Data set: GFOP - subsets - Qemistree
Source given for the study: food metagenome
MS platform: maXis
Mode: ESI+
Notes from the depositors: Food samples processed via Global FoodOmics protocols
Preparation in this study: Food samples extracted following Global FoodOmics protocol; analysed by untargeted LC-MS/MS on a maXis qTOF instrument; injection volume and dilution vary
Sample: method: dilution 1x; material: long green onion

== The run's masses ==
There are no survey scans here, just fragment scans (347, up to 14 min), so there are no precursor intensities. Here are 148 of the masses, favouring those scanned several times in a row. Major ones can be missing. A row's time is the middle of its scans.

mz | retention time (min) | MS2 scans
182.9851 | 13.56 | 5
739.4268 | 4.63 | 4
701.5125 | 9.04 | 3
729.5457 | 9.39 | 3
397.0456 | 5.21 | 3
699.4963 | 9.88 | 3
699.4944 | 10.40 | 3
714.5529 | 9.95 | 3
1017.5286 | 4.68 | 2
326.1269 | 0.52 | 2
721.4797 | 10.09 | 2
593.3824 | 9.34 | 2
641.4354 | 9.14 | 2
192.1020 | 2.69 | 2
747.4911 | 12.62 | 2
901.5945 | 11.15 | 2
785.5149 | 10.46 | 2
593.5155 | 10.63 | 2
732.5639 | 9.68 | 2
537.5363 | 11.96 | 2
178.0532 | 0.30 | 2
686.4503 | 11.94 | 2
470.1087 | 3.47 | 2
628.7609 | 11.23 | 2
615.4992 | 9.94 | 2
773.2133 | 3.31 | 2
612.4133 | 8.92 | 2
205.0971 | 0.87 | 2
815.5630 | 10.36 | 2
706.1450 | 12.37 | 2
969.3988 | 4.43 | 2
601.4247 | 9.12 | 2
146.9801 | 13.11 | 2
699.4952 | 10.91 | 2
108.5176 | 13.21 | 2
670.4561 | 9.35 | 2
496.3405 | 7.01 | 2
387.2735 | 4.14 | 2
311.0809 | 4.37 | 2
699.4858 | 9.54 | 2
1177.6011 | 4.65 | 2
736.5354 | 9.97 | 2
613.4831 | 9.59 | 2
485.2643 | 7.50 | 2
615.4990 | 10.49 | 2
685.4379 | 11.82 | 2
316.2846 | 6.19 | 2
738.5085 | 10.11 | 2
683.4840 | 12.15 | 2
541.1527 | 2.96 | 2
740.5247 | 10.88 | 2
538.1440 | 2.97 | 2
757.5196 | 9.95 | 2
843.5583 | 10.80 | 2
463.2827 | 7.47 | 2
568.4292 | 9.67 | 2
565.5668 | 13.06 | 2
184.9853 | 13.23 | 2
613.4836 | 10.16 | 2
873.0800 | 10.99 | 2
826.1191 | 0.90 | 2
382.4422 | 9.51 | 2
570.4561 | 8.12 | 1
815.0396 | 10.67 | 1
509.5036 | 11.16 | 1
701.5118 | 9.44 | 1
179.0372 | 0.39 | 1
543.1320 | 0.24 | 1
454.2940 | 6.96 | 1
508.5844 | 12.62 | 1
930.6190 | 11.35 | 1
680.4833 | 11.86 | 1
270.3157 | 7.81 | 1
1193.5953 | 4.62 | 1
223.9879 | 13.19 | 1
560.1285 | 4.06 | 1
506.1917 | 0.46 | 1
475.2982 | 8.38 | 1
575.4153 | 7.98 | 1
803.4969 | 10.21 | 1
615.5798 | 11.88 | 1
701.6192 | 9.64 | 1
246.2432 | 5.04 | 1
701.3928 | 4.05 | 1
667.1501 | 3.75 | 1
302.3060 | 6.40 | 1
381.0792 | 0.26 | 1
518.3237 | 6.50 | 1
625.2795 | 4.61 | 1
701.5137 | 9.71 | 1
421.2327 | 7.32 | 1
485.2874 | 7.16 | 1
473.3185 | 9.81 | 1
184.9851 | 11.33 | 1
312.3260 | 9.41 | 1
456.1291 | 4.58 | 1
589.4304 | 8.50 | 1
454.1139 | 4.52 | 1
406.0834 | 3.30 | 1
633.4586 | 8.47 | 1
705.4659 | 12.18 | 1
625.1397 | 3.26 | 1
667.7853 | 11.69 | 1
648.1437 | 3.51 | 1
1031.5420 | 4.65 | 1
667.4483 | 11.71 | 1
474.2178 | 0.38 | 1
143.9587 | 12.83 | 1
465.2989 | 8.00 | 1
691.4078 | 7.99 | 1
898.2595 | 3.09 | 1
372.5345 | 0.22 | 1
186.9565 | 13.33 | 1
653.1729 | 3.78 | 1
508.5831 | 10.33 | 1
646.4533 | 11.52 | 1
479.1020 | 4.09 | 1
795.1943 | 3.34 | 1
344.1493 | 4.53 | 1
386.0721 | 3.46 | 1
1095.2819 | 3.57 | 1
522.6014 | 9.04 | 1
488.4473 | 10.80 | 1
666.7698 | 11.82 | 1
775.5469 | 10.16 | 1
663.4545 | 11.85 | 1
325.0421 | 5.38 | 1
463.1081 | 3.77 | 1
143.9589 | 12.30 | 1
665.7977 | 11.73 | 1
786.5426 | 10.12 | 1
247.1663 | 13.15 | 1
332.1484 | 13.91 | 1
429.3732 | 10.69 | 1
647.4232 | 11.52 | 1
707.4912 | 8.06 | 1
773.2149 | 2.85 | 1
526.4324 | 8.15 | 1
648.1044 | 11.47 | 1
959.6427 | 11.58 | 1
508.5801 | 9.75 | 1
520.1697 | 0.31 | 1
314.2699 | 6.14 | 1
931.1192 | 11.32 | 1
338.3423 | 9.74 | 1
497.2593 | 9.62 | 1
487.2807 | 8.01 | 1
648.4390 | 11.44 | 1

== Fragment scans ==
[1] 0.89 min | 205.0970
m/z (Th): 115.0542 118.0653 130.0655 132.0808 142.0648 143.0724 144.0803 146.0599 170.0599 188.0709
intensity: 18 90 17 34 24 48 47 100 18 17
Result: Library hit: Tryptophan; C11H12N2O2; [M+H]+; NC(Cc1c[nH]c2ccccc12)C(=O)O. Compound class: Organoheterocyclic compounds / Indoles and derivatives.
Assigned peaks:
  188.0709 C11H10NO2+
  170.0599 C11H8NO+
  146.0599 C9H8NO+
  144.0803 C10H10N+
  143.0724 C10H9N+•
  142.0648 C10H8N+
  132.0808 C9H10N+ (piece *Cc1c[nH]c2ccccc12)
  130.0655 C9H8N+ indolylmethyl (quinolinium)
  118.0653 C8H8N+ (piece *c1c[nH]c2ccccc12)
  115.0542 C9H7+

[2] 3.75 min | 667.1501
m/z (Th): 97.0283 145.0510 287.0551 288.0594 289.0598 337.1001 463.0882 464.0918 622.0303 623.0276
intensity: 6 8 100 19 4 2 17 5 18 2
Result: [M+H]+ of C29H30O18; a weak lead is Luteolin 7-O-(2-apiosyl-6-malonyl)-glucoside, O=C(O)CC(=O)OCC1OC(Oc2cc(O)c3c(=O)cc(-c4ccc(O)c(O)c4)oc3c2)C(OC2OCC(O)(CO)C2O)C(O)C1O or something close to it. Class: Flavonoids.
Structure candidates, most likely first:
  Luteolin 7-O-(2-apiosyl-6-malonyl)-glucoside, O=C(O)CC(=O)OCC1OC(Oc2cc(O)c3c(=O)cc(-c4ccc(O)c(O)c4)oc3c2)C(OC2OCC(O)(CO)C2O)C(O)C1O as [M+H]+: 0.32
  Cyanidin 3-(6''-malonylsambubioside), O=C(O)CC(=O)OCC1OC(Oc2cc3c(O)cc(O)cc3[o+]c2-c2ccc(O)c(O)c2)C(OC2OCC(O)C(O)C2O)C(O)C1O as [M]+: 0.08
  other: 0.60
Assigned peaks:
  463.0882 C21H19O12+
  287.0551 C15H11O6+
  97.0283 C5H5O2+

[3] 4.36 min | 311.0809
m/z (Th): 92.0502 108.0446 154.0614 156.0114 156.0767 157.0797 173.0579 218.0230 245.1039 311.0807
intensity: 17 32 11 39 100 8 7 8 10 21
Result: [M+H]+ of C12H14N4O4S, probably Sulfadimethoxine, COc1cc(NS(=O)(=O)c2ccc(N)cc2)nc(OC)n1. Class: Benzene and substituted derivatives.
Structure candidates for C12H14N4O4S [M+H]+, most likely first:
  Sulfadimethoxine, COc1cc(NS(=O)(=O)c2ccc(N)cc2)nc(OC)n1: 0.79
  sulphamoprine, COc1cc(OC)nc(NS(=O)(=O)c2ccc(N)cc2)n1: 0.09
  Sulfadoxine, COc1ncnc(NS(=O)(=O)c2ccc(N)cc2)c1OC: 0.05
  other: 0.07
Assigned peaks:
  311.0807 precursor
  245.1039 C12H13N4O2+
  218.0230 C6H8N3O4S+ (piece *S(=O)(=O)Nc1cc(OC)nc(OC)n1)
  156.0767 C6H10N3O2+ (piece *Nc1cc(OC)nc(OC)n1)
  156.0114 C6H6NO2S+ (piece *S(=O)(=O)c1ccc(N)cc1)
  154.0614 C6H8N3O2+ (piece *Nc1cc(OC)nc(OC)n1)
  108.0446 C6H6NO+
  92.0502 C6H6N+ (piece *c1ccc(N)cc1)

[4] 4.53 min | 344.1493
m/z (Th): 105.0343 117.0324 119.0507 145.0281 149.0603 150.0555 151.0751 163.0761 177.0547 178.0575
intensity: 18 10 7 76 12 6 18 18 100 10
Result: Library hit: n-feruloyl-3-methoxytyramine; C19H21NO5; [M+H]+; COc1cc(C=CC(O)=NCCc2ccc(O)c(OC)c2)ccc1O. Compound class: Phenylpropanoids and polyketides / Cinnamic acids and derivatives.
Assigned peaks:
  177.0547 C10H9O3+
  151.0751 C9H11O2+
  149.0603 C9H9O2+
  145.0281 C9H5O2+

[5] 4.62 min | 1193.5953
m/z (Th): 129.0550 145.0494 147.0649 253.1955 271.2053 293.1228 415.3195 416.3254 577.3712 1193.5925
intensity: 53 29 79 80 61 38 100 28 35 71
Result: [M+H-H2O]+ of C57H94O27; a weak lead is CC(CCC1(O)OC2CC3C4CC=C5CC(OC6OC(CO)C(OC7OC(CO)C(OC8OC(C)C(O)C(O)C8O)C(O)C7O)C(O)C6OC6OC(C)C(O)C(O)C6O)CCC5(C)C4CCC3(C)C2C1C)COC1OC(CO)C(O)C(O)C1O or something close to it. Class: Steroids and steroid derivatives.
Assigned peaks:
  1193.5925 precursor
  415.3195 C27H43O3+
  293.1228 C12H21O8+
  271.2053 C19H27O+
  253.1955 C19H25+
  147.0649 C6H11O4+
  145.0494 C6H9O4+
  129.0550 C6H9O3+

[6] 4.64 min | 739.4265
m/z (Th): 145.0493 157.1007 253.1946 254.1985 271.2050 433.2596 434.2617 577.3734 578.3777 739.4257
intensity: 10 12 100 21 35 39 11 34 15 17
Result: [M+H-H2O]+ of C39H64O14; a weak lead is CC(CCC1(O)OC2CC3C4CC=C5CC(OC6OC(CO)C(O)C(O)C6O)CCC5(C)C4CCC3(C)C2C1C)COC1OC(CO)C(O)C(O)C1O or something close to it. Class: Steroids and steroid derivatives.
Structure candidates, most likely first:
  CC(CCC1(O)OC2CC3C4CC=C5CC(OC6OC(CO)C(O)C(O)C6O)CCC5(C)C4CCC3(C)C2C1C)COC1OC(CO)C(O)C(O)C1O as [M+H-H2O]+: 0.13
  Funkioside C, CC1CCC2(OC1)OC1CC3C4CC=C5CC(OC6OC(CO)C(OC7OC(CO)C(O)C(O)C7O)C(O)C6O)CCC5(C)C4CCC3(C)C1C2C as [M+H]+: 0.13
  Melongoside F, CC1CCC2(OC1)OC1CC3C4CC=C5CC(OC6OC(CO)C(O)C(O)C6OC6OC(CO)C(O)C(O)C6O)CCC5(C)C4CCC3(C)C1C2C as [M+H]+: 0.07
  CC1CCC2(OC1)OC1CC3C4CC=C5CC(OC6OC(CO)C(O)C(OC7OC(CO)C(O)C(O)C7O)C6O)CCC5(C)C4CCC3(C)C1C2C as [M+H]+: 0.04
  other: 0.63
Assigned peaks:
  739.4257 precursor
  577.3734 C33H53O8+
  433.2596 C25H37O6+
  271.2050 C19H27O+
  253.1946 C19H25+
  157.1007 C12H13+
  145.0493 C6H9O4+

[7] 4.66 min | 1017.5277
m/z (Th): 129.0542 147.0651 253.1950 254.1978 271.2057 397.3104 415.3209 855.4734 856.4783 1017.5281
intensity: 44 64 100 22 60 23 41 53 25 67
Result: [M+H-H2O]+ of C50H82O22; a weak lead is coreajaponins A, CC(CCC1(O)OC2CC3C4CC=C5CC(OC6OC(CO)C(OC7OCC(O)C(O)C7O)C(O)C6OC6OC(C)C(O)C(O)C6O)CCC5(C)C4CCC3(C)C2C1C)COC1OC(CO)C(O)C(O)C1O or something close to it. Class: Steroids and steroid derivatives.
Assigned peaks:
  1017.5281 precursor
  855.4734 C44H71O16+
  415.3209 C27H43O3+
  397.3104 C27H41O2+
  271.2057 C19H27O+
  253.1950 C19H25+
  147.0651 C6H11O4+
  129.0542 C6H9O3+

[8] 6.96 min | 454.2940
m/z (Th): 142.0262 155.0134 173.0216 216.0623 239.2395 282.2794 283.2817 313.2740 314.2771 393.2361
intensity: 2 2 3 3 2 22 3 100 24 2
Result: Level 3: LPE 16:0 | C21H44NO7P | [M+H]+.
Assigned peaks:
  313.2740 C19H37O3+
  282.2794 C18H36NO+

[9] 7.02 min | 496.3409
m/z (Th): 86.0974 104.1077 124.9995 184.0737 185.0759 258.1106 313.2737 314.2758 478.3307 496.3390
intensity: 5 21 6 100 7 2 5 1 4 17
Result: lysophosphatidylcholine; LPC 16:0; C24H50NO7P; [M+H]+.
Assigned peaks:
  496.3390 precursor
  313.2737 C19H37O3+
  184.0737 C5H15NO4P+
  124.9995 C2H6O4P+
  104.1077 C5H14NO+
  86.0974 C5H12N+

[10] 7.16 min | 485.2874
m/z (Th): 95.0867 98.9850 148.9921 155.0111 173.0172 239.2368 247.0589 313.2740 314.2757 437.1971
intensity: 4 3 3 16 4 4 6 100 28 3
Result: Likely the lipid LPG 16:0 (C22H45O9P, [M+H]+).
Assigned peaks:
  313.2740 C19H37O3+
  247.0589 C6H16O8P+
  239.2368 C16H31O+
  155.0111 C3H8O5P+

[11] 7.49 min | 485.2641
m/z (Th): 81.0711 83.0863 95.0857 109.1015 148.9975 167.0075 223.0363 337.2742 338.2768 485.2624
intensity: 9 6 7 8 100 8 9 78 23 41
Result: [M+Na]+ of C23H43O7P; a weak lead is CCCCCC=CCC=CCCCCCCCC(=O)OCC(O)COP(=O)(O)OCC or something close to it. Class: Glycerophospholipids.
Structure candidates for C23H43O7P [M+Na]+, most likely first:
  CCCCCC=CCC=CCCCCCCCC(=O)OCC(O)COP(=O)(O)OCC: 0.35
  CCCCCC=CCC=CCCCCCCCC(=O)OCC(O)COP(=O)(OC)OC (in silico): 0.07
  other: 0.58
Assigned peaks:
  485.2624 precursor
  337.2742 C21H37O3+
  167.0075 C2H9NaO5P+
  148.9975 C2H7NaO4P+
  109.1015 C8H13+
  95.0857 C7H11+
  83.0863 C6H11+

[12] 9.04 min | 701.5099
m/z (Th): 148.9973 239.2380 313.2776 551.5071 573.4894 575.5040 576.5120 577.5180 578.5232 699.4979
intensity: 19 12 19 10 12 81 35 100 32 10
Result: [M+H]+ of C39H73O8P; a weak lead is CCCCCC=CCC=CCCCCCCCC(=O)OCC(COP(=O)(O)OCC)OC(=O)CCCCCCCCCCCCCCC or something close to it. Class: Glycerophospholipids.
Assigned peaks:
  577.5180 C37H69O4+
  576.5120 C37H68O4+•
  575.5040 C37H67O4+
  573.4894 C37H65O4+
  551.5071 C35H67O4+
  239.2380 C16H31O+

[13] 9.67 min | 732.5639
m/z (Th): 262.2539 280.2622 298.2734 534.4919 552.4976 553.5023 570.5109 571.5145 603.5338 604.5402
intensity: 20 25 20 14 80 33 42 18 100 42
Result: A weak lead: HexCer 34:1;O4, C40H77NO10, [M+H]+.
Assigned peaks:
  603.5338 C39H71O4+
  570.5109 C34H68NO5+
  552.4976 C34H66NO4+
  298.2734 C18H36NO2+
  262.2539 C18H32N+

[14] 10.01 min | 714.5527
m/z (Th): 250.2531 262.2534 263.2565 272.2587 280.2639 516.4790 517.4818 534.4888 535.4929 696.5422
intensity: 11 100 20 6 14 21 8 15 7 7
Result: A weak lead: HexCer 34:2;O3, C40H75NO9, [M+H]+.
Assigned peaks:
  696.5422 C40H74NO8+
  534.4888 C34H64NO3+
  516.4790 C34H62NO2+
  280.2639 C18H34NO+
  272.2587 C16H34NO2+
  262.2534 C18H32N+
  250.2531 C17H32N+

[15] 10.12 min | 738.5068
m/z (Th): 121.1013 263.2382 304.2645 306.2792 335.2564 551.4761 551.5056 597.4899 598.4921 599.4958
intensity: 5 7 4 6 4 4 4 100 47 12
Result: [M+H]+ of PE 36:5, C41H72NO8P (rule-based lipid annotation).
Assigned peaks:
  597.4899 C39H65O4+
  306.2792 C20H36NO+
  304.2645 C20H34NO+
  263.2382 C18H31O+
  121.1013 C9H13+

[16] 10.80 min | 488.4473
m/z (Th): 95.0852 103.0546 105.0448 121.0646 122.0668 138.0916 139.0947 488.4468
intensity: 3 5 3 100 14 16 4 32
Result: [M+H]+ of C32H57NO2; a weak lead is N-Tetracosanoyltyramine, CCCCCCCCCCCCCCCCCCCCCCCC(=O)NCCc1ccc(O)cc1 or something close to it. Class: Phenols.
Assigned peaks:
  488.4468 precursor
  138.0916 C8H12NO+
  121.0646 C8H9O+
  103.0546 C8H7+

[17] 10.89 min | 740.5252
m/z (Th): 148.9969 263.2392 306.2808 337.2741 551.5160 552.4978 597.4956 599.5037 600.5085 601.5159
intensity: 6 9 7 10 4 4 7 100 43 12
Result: Fragments are those of a phosphatidylethanolamine. Mass fits PE 36:4, C41H74NO8P, as [M+H]+.
Assigned peaks:
  599.5037 C39H67O4+
  552.4978 C34H66NO4+
  337.2741 C21H37O3+
  306.2808 C20H36NO+

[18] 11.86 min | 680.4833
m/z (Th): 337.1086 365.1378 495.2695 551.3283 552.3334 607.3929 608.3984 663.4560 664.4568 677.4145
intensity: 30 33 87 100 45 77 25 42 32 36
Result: [M+NH4]+ of C42H63O4P, probably Tris(2,4-di-tert-butylphenyl)phosphate, CC(C)(C)c1ccc(OP(=O)(Oc2ccc(C(C)(C)C)cc2C(C)(C)C)Oc2ccc(C(C)(C)C)cc2C(C)(C)C)c(C(C)(C)C)c1.

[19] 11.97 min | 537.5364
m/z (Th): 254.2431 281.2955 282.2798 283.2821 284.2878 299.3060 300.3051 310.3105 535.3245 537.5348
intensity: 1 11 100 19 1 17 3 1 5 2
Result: [M+H]+ of C34H68N2O2; a weak lead is N-[2-(hexadecanoylamino)ethyl]hexadecanamide, CCCCCCCCCCCCCCCC(=O)NCCNC(=O)CCCCCCCCCCCCCCC or something close to it. Class: Fatty Acyls.
Assigned peaks:
  537.5348 precursor
  299.3060 C18H39N2O+
  282.2798 C18H36NO+
  281.2955 C18H37N2+

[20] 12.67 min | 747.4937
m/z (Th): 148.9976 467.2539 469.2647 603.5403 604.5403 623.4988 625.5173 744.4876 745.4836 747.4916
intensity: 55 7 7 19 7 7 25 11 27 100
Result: [M+Na]+ of C41H73O8P; a weak lead is CCCCCC=CCC=CCCCCCCCC(=O)OCC(COP(=O)(O)OCC)OC(=O)CCCCCCCC=CCC=CCCCCC or something close to it. The call may need more than this one scan.
Structure candidates for C41H73O8P [M+Na]+, most likely first:
  CCCCCC=CCC=CCCCCCCCC(=O)OCC(COP(=O)(O)OCC)OC(=O)CCCCCCCC=CCC=CCCCCC: 0.12
  CCCCCC=CCC=CCC=CCC=CCCCC(=O)OC(COC(=O)CCCCCCCCCCCCCCC)COP(=O)(O)OCC: 0.10
  other: 0.78
Assigned peaks:
  747.4916 precursor
  625.5173 C39H70NaO4+
  623.4988 C39H68NaO4+
  148.9976 C2H7NaO4P+

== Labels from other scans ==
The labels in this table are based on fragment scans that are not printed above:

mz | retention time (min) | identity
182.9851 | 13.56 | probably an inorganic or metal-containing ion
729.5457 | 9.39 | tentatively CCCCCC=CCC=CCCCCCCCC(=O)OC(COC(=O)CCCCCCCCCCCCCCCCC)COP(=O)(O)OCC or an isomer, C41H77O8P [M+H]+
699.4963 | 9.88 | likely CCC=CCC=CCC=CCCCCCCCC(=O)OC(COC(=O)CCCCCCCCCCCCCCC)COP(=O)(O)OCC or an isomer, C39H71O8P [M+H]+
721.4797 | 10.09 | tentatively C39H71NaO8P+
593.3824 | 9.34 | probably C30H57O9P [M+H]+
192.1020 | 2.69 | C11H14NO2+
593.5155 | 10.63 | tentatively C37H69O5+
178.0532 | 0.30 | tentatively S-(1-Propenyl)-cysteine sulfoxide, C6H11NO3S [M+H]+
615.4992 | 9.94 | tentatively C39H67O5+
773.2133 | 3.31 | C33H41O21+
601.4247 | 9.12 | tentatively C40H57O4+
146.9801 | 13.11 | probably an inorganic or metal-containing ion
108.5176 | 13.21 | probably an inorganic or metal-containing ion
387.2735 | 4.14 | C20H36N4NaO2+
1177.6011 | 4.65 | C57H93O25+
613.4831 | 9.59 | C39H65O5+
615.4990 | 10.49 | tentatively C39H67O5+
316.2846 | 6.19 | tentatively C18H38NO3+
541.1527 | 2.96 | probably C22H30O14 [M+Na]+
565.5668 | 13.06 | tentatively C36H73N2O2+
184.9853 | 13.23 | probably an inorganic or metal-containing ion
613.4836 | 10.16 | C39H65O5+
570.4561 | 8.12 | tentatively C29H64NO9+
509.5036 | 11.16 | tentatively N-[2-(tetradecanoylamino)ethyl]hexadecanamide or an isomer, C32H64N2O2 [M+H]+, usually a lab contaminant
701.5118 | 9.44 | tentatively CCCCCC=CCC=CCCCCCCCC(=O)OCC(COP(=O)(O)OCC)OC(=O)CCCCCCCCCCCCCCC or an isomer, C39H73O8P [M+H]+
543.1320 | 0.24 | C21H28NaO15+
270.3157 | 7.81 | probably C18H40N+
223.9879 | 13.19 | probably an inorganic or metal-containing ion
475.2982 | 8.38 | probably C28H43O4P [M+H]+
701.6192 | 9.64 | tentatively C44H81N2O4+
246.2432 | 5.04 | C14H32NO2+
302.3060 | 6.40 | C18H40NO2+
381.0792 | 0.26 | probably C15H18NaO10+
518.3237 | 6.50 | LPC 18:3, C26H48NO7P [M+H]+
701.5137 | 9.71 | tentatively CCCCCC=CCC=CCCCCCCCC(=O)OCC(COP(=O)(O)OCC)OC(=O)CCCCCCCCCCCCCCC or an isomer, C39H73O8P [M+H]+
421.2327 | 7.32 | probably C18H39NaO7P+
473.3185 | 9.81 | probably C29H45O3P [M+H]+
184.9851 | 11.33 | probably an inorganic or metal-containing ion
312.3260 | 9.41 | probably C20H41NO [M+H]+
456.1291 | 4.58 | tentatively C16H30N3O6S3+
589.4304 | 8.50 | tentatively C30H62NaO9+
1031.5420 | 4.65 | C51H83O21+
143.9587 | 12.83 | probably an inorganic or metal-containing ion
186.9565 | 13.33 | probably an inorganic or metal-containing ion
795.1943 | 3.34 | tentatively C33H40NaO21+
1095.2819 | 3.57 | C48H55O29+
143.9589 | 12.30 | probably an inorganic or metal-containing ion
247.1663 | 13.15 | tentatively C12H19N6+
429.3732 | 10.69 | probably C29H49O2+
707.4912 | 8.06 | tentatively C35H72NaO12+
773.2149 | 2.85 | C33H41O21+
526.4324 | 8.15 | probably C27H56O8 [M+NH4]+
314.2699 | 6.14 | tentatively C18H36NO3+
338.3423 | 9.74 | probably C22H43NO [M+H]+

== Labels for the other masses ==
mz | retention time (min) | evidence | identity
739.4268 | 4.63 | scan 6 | tentatively CC(CCC1(O)OC2CC3C4CC=C5CC(OC6OC(CO)C(O)C(O)C6O)CCC5(C)C4CCC3(C)C2C1C)COC1OC(CO)C(O)C(O)C1O or an isomer, C39H64O14 [M+H-H2O]+
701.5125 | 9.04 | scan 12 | tentatively CCCCCC=CCC=CCCCCCCCC(=O)OCC(COP(=O)(O)OCC)OC(=O)CCCCCCCCCCCCCCC or an isomer, C39H73O8P [M+H]+
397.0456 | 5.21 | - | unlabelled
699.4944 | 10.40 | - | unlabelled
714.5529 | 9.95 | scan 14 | tentatively HexCer 34:2;O3, C40H75NO9 [M+H]+
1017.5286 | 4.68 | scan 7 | tentatively coreajaponins A or an isomer, C50H82O22 [M+H-H2O]+
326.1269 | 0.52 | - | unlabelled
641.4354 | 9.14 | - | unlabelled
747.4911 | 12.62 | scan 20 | tentatively CCCCCC=CCC=CCCCCCCCC(=O)OCC(COP(=O)(O)OCC)OC(=O)CCCCCCCC=CCC=CCCCCC or an isomer, C41H73O8P [M+Na]+
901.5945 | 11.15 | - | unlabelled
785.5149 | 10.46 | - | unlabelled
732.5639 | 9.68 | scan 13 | tentatively HexCer 34:1;O4, C40H77NO10 [M+H]+
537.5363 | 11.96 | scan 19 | tentatively N-[2-(hexadecanoylamino)ethyl]hexadecanamide or an isomer, C34H68N2O2 [M+H]+, usually a lab contaminant
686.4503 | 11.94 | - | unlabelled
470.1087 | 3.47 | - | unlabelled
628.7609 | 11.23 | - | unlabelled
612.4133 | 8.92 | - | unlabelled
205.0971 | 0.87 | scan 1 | putatively Tryptophan, C11H12N2O2 [M+H]+
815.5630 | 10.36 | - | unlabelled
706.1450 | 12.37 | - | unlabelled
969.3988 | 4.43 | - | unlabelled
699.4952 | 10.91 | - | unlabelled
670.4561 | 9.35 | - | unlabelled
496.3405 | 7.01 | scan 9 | LPC 16:0, C24H50NO7P [M+H]+
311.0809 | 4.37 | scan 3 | likely Sulfadimethoxine, C12H14N4O4S [M+H]+, often an added standard
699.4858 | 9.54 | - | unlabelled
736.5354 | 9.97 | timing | probably [M+Na]+ of the molecule that gives 714.5529 (tentatively HexCer 34:2;O3)
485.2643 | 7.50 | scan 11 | tentatively CCCCCC=CCC=CCCCCCCCC(=O)OCC(O)COP(=O)(O)OCC or an isomer, C23H43O7P [M+Na]+
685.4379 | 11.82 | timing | probably [M+Na]+ of the molecule that gives 680.4833 (likely Tris(2,4-di-tert-butylphenyl)phosphate), usually a lab contaminant
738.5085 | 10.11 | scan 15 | PE 36:5, C41H72NO8P [M+H]+
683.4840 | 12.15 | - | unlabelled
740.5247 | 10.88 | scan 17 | PE 36:4, C41H74NO8P [M+H]+
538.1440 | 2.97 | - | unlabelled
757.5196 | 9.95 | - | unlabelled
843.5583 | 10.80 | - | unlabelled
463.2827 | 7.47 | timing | probably [M+H]+ of the molecule that gives 485.2643 (tentatively CCCCCC=CCC=CCCCCCCCC(=O)OCC(O)COP(=O)(O)OCC or an isomer)
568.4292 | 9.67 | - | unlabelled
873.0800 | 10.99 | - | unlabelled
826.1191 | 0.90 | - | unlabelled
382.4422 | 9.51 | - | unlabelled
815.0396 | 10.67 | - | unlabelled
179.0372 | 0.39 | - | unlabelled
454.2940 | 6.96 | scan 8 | LPE 16:0, C21H44NO7P [M+H]+
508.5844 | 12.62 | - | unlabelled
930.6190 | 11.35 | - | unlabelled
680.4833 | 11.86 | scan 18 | likely Tris(2,4-di-tert-butylphenyl)phosphate, C42H63O4P [M+NH4]+, usually a lab contaminant
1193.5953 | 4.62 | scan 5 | tentatively CC(CCC1(O)OC2CC3C4CC=C5CC(OC6OC(CO)C(OC7OC(CO)C(OC8OC(C)C(O)C(O)C8O)C(O)C7O)C(O)C6OC6OC(C)C(O)C(O)C6O)CCC5(C)C4CCC3(C)C2C1C)COC1OC(CO)C(O)C(O)C1O or an isomer, C57H94O27 [M+H-H2O]+
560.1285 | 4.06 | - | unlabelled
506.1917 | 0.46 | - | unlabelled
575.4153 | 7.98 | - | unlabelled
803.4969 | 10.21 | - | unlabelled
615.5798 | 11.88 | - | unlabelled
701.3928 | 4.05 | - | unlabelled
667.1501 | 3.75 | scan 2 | tentatively Luteolin 7-O-(2-apiosyl-6-malonyl)-glucoside or an isomer, C29H30O18 [M+H]+
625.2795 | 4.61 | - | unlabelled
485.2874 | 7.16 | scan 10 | likely LPG 16:0, C22H45O9P [M+H]+
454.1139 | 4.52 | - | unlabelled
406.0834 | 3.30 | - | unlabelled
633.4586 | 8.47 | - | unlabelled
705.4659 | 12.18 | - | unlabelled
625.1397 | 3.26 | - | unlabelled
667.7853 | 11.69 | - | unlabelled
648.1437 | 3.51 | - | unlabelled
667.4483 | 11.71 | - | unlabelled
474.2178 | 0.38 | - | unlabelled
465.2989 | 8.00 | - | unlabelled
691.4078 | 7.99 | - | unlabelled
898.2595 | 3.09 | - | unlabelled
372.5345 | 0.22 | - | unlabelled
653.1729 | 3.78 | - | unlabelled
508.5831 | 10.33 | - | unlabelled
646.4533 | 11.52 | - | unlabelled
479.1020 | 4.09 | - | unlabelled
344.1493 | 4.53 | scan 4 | putatively n-feruloyl-3-methoxytyramine, C19H21NO5 [M+H]+
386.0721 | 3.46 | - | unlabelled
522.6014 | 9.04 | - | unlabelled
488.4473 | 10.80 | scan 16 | tentatively N-Tetracosanoyltyramine or an isomer, C32H57NO2 [M+H]+
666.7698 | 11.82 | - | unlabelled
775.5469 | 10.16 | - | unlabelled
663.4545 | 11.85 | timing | probably [M+H]+ of the molecule that gives 680.4833 (likely Tris(2,4-di-tert-butylphenyl)phosphate), usually a lab contaminant
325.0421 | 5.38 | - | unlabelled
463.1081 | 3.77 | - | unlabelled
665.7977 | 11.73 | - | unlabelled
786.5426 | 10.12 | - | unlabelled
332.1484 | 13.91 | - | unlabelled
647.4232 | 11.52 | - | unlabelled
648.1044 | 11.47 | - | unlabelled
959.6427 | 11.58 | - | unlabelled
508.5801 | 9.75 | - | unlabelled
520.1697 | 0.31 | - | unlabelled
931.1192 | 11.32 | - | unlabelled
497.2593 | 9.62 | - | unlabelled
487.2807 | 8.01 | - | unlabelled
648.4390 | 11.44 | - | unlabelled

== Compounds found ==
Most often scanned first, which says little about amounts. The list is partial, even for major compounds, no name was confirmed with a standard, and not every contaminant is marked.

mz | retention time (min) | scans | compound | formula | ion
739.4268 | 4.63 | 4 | tentatively CC(CCC1(O)OC2CC3C4CC=C5CC(OC6OC(CO)C(O)C(O)C6O)CCC5(C)C4CCC3(C)C2C1C)COC1OC(CO)C(O)C(O)C1O or an isomer | C39H64O14 | [M+H-H2O]+
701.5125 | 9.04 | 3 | tentatively CCCCCC=CCC=CCCCCCCCC(=O)OCC(COP(=O)(O)OCC)OC(=O)CCCCCCCCCCCCCCC or an isomer | C39H73O8P | [M+H]+
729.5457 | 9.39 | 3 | tentatively CCCCCC=CCC=CCCCCCCCC(=O)OC(COC(=O)CCCCCCCCCCCCCCCCC)COP(=O)(O)OCC or an isomer | C41H77O8P | [M+H]+
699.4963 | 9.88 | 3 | likely CCC=CCC=CCC=CCCCCCCCC(=O)OC(COC(=O)CCCCCCCCCCCCCCC)COP(=O)(O)OCC or an isomer | C39H71O8P | [M+H]+
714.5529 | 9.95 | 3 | tentatively HexCer 34:2;O3 | C40H75NO9 | [M+H]+
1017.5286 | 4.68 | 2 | tentatively coreajaponins A or an isomer | C50H82O22 | [M+H-H2O]+
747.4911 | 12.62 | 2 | tentatively CCCCCC=CCC=CCCCCCCCC(=O)OCC(COP(=O)(O)OCC)OC(=O)CCCCCCCC=CCC=CCCCCC or an isomer | C41H73O8P | [M+Na]+
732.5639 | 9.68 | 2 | tentatively HexCer 34:1;O4 | C40H77NO10 | [M+H]+
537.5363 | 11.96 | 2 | tentatively N-[2-(hexadecanoylamino)ethyl]hexadecanamide or an isomer, usually a lab contaminant | C34H68N2O2 | [M+H]+
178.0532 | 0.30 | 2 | tentatively S-(1-Propenyl)-cysteine sulfoxide | C6H11NO3S | [M+H]+
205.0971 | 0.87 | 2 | putatively Tryptophan | C11H12N2O2 | [M+H]+
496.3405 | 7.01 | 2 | LPC 16:0 | C24H50NO7P | [M+H]+
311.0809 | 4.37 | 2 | likely Sulfadimethoxine, often an added standard | C12H14N4O4S | [M+H]+
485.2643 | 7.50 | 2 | tentatively CCCCCC=CCC=CCCCCCCCC(=O)OCC(O)COP(=O)(O)OCC or an isomer | C23H43O7P | [M+Na]+
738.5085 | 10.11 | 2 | PE 36:5 | C41H72NO8P | [M+H]+
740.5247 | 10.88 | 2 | PE 36:4 | C41H74NO8P | [M+H]+
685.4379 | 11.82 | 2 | likely Tris(2,4-di-tert-butylphenyl)phosphate, usually a lab contaminant | C42H63O4P | probably [M+Na]+
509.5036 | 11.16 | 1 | tentatively N-[2-(tetradecanoylamino)ethyl]hexadecanamide or an isomer, usually a lab contaminant | C32H64N2O2 | [M+H]+
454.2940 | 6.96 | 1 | LPE 16:0 | C21H44NO7P | [M+H]+
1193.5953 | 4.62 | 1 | tentatively CC(CCC1(O)OC2CC3C4CC=C5CC(OC6OC(CO)C(OC7OC(CO)C(OC8OC(C)C(O)C(O)C8O)C(O)C7O)C(O)C6OC6OC(C)C(O)C(O)C6O)CCC5(C)C4CCC3(C)C2C1C)COC1OC(CO)C(O)C(O)C1O or an isomer | C57H94O27 | [M+H-H2O]+
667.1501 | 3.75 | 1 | tentatively Luteolin 7-O-(2-apiosyl-6-malonyl)-glucoside or an isomer | C29H30O18 | [M+H]+
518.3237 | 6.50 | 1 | LPC 18:3 | C26H48NO7P | [M+H]+
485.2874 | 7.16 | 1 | likely LPG 16:0 | C22H45O9P | [M+H]+
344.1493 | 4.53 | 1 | putatively n-feruloyl-3-methoxytyramine | C19H21NO5 | [M+H]+
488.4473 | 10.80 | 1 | tentatively N-Tetracosanoyltyramine or an isomer | C32H57NO2 | [M+H]+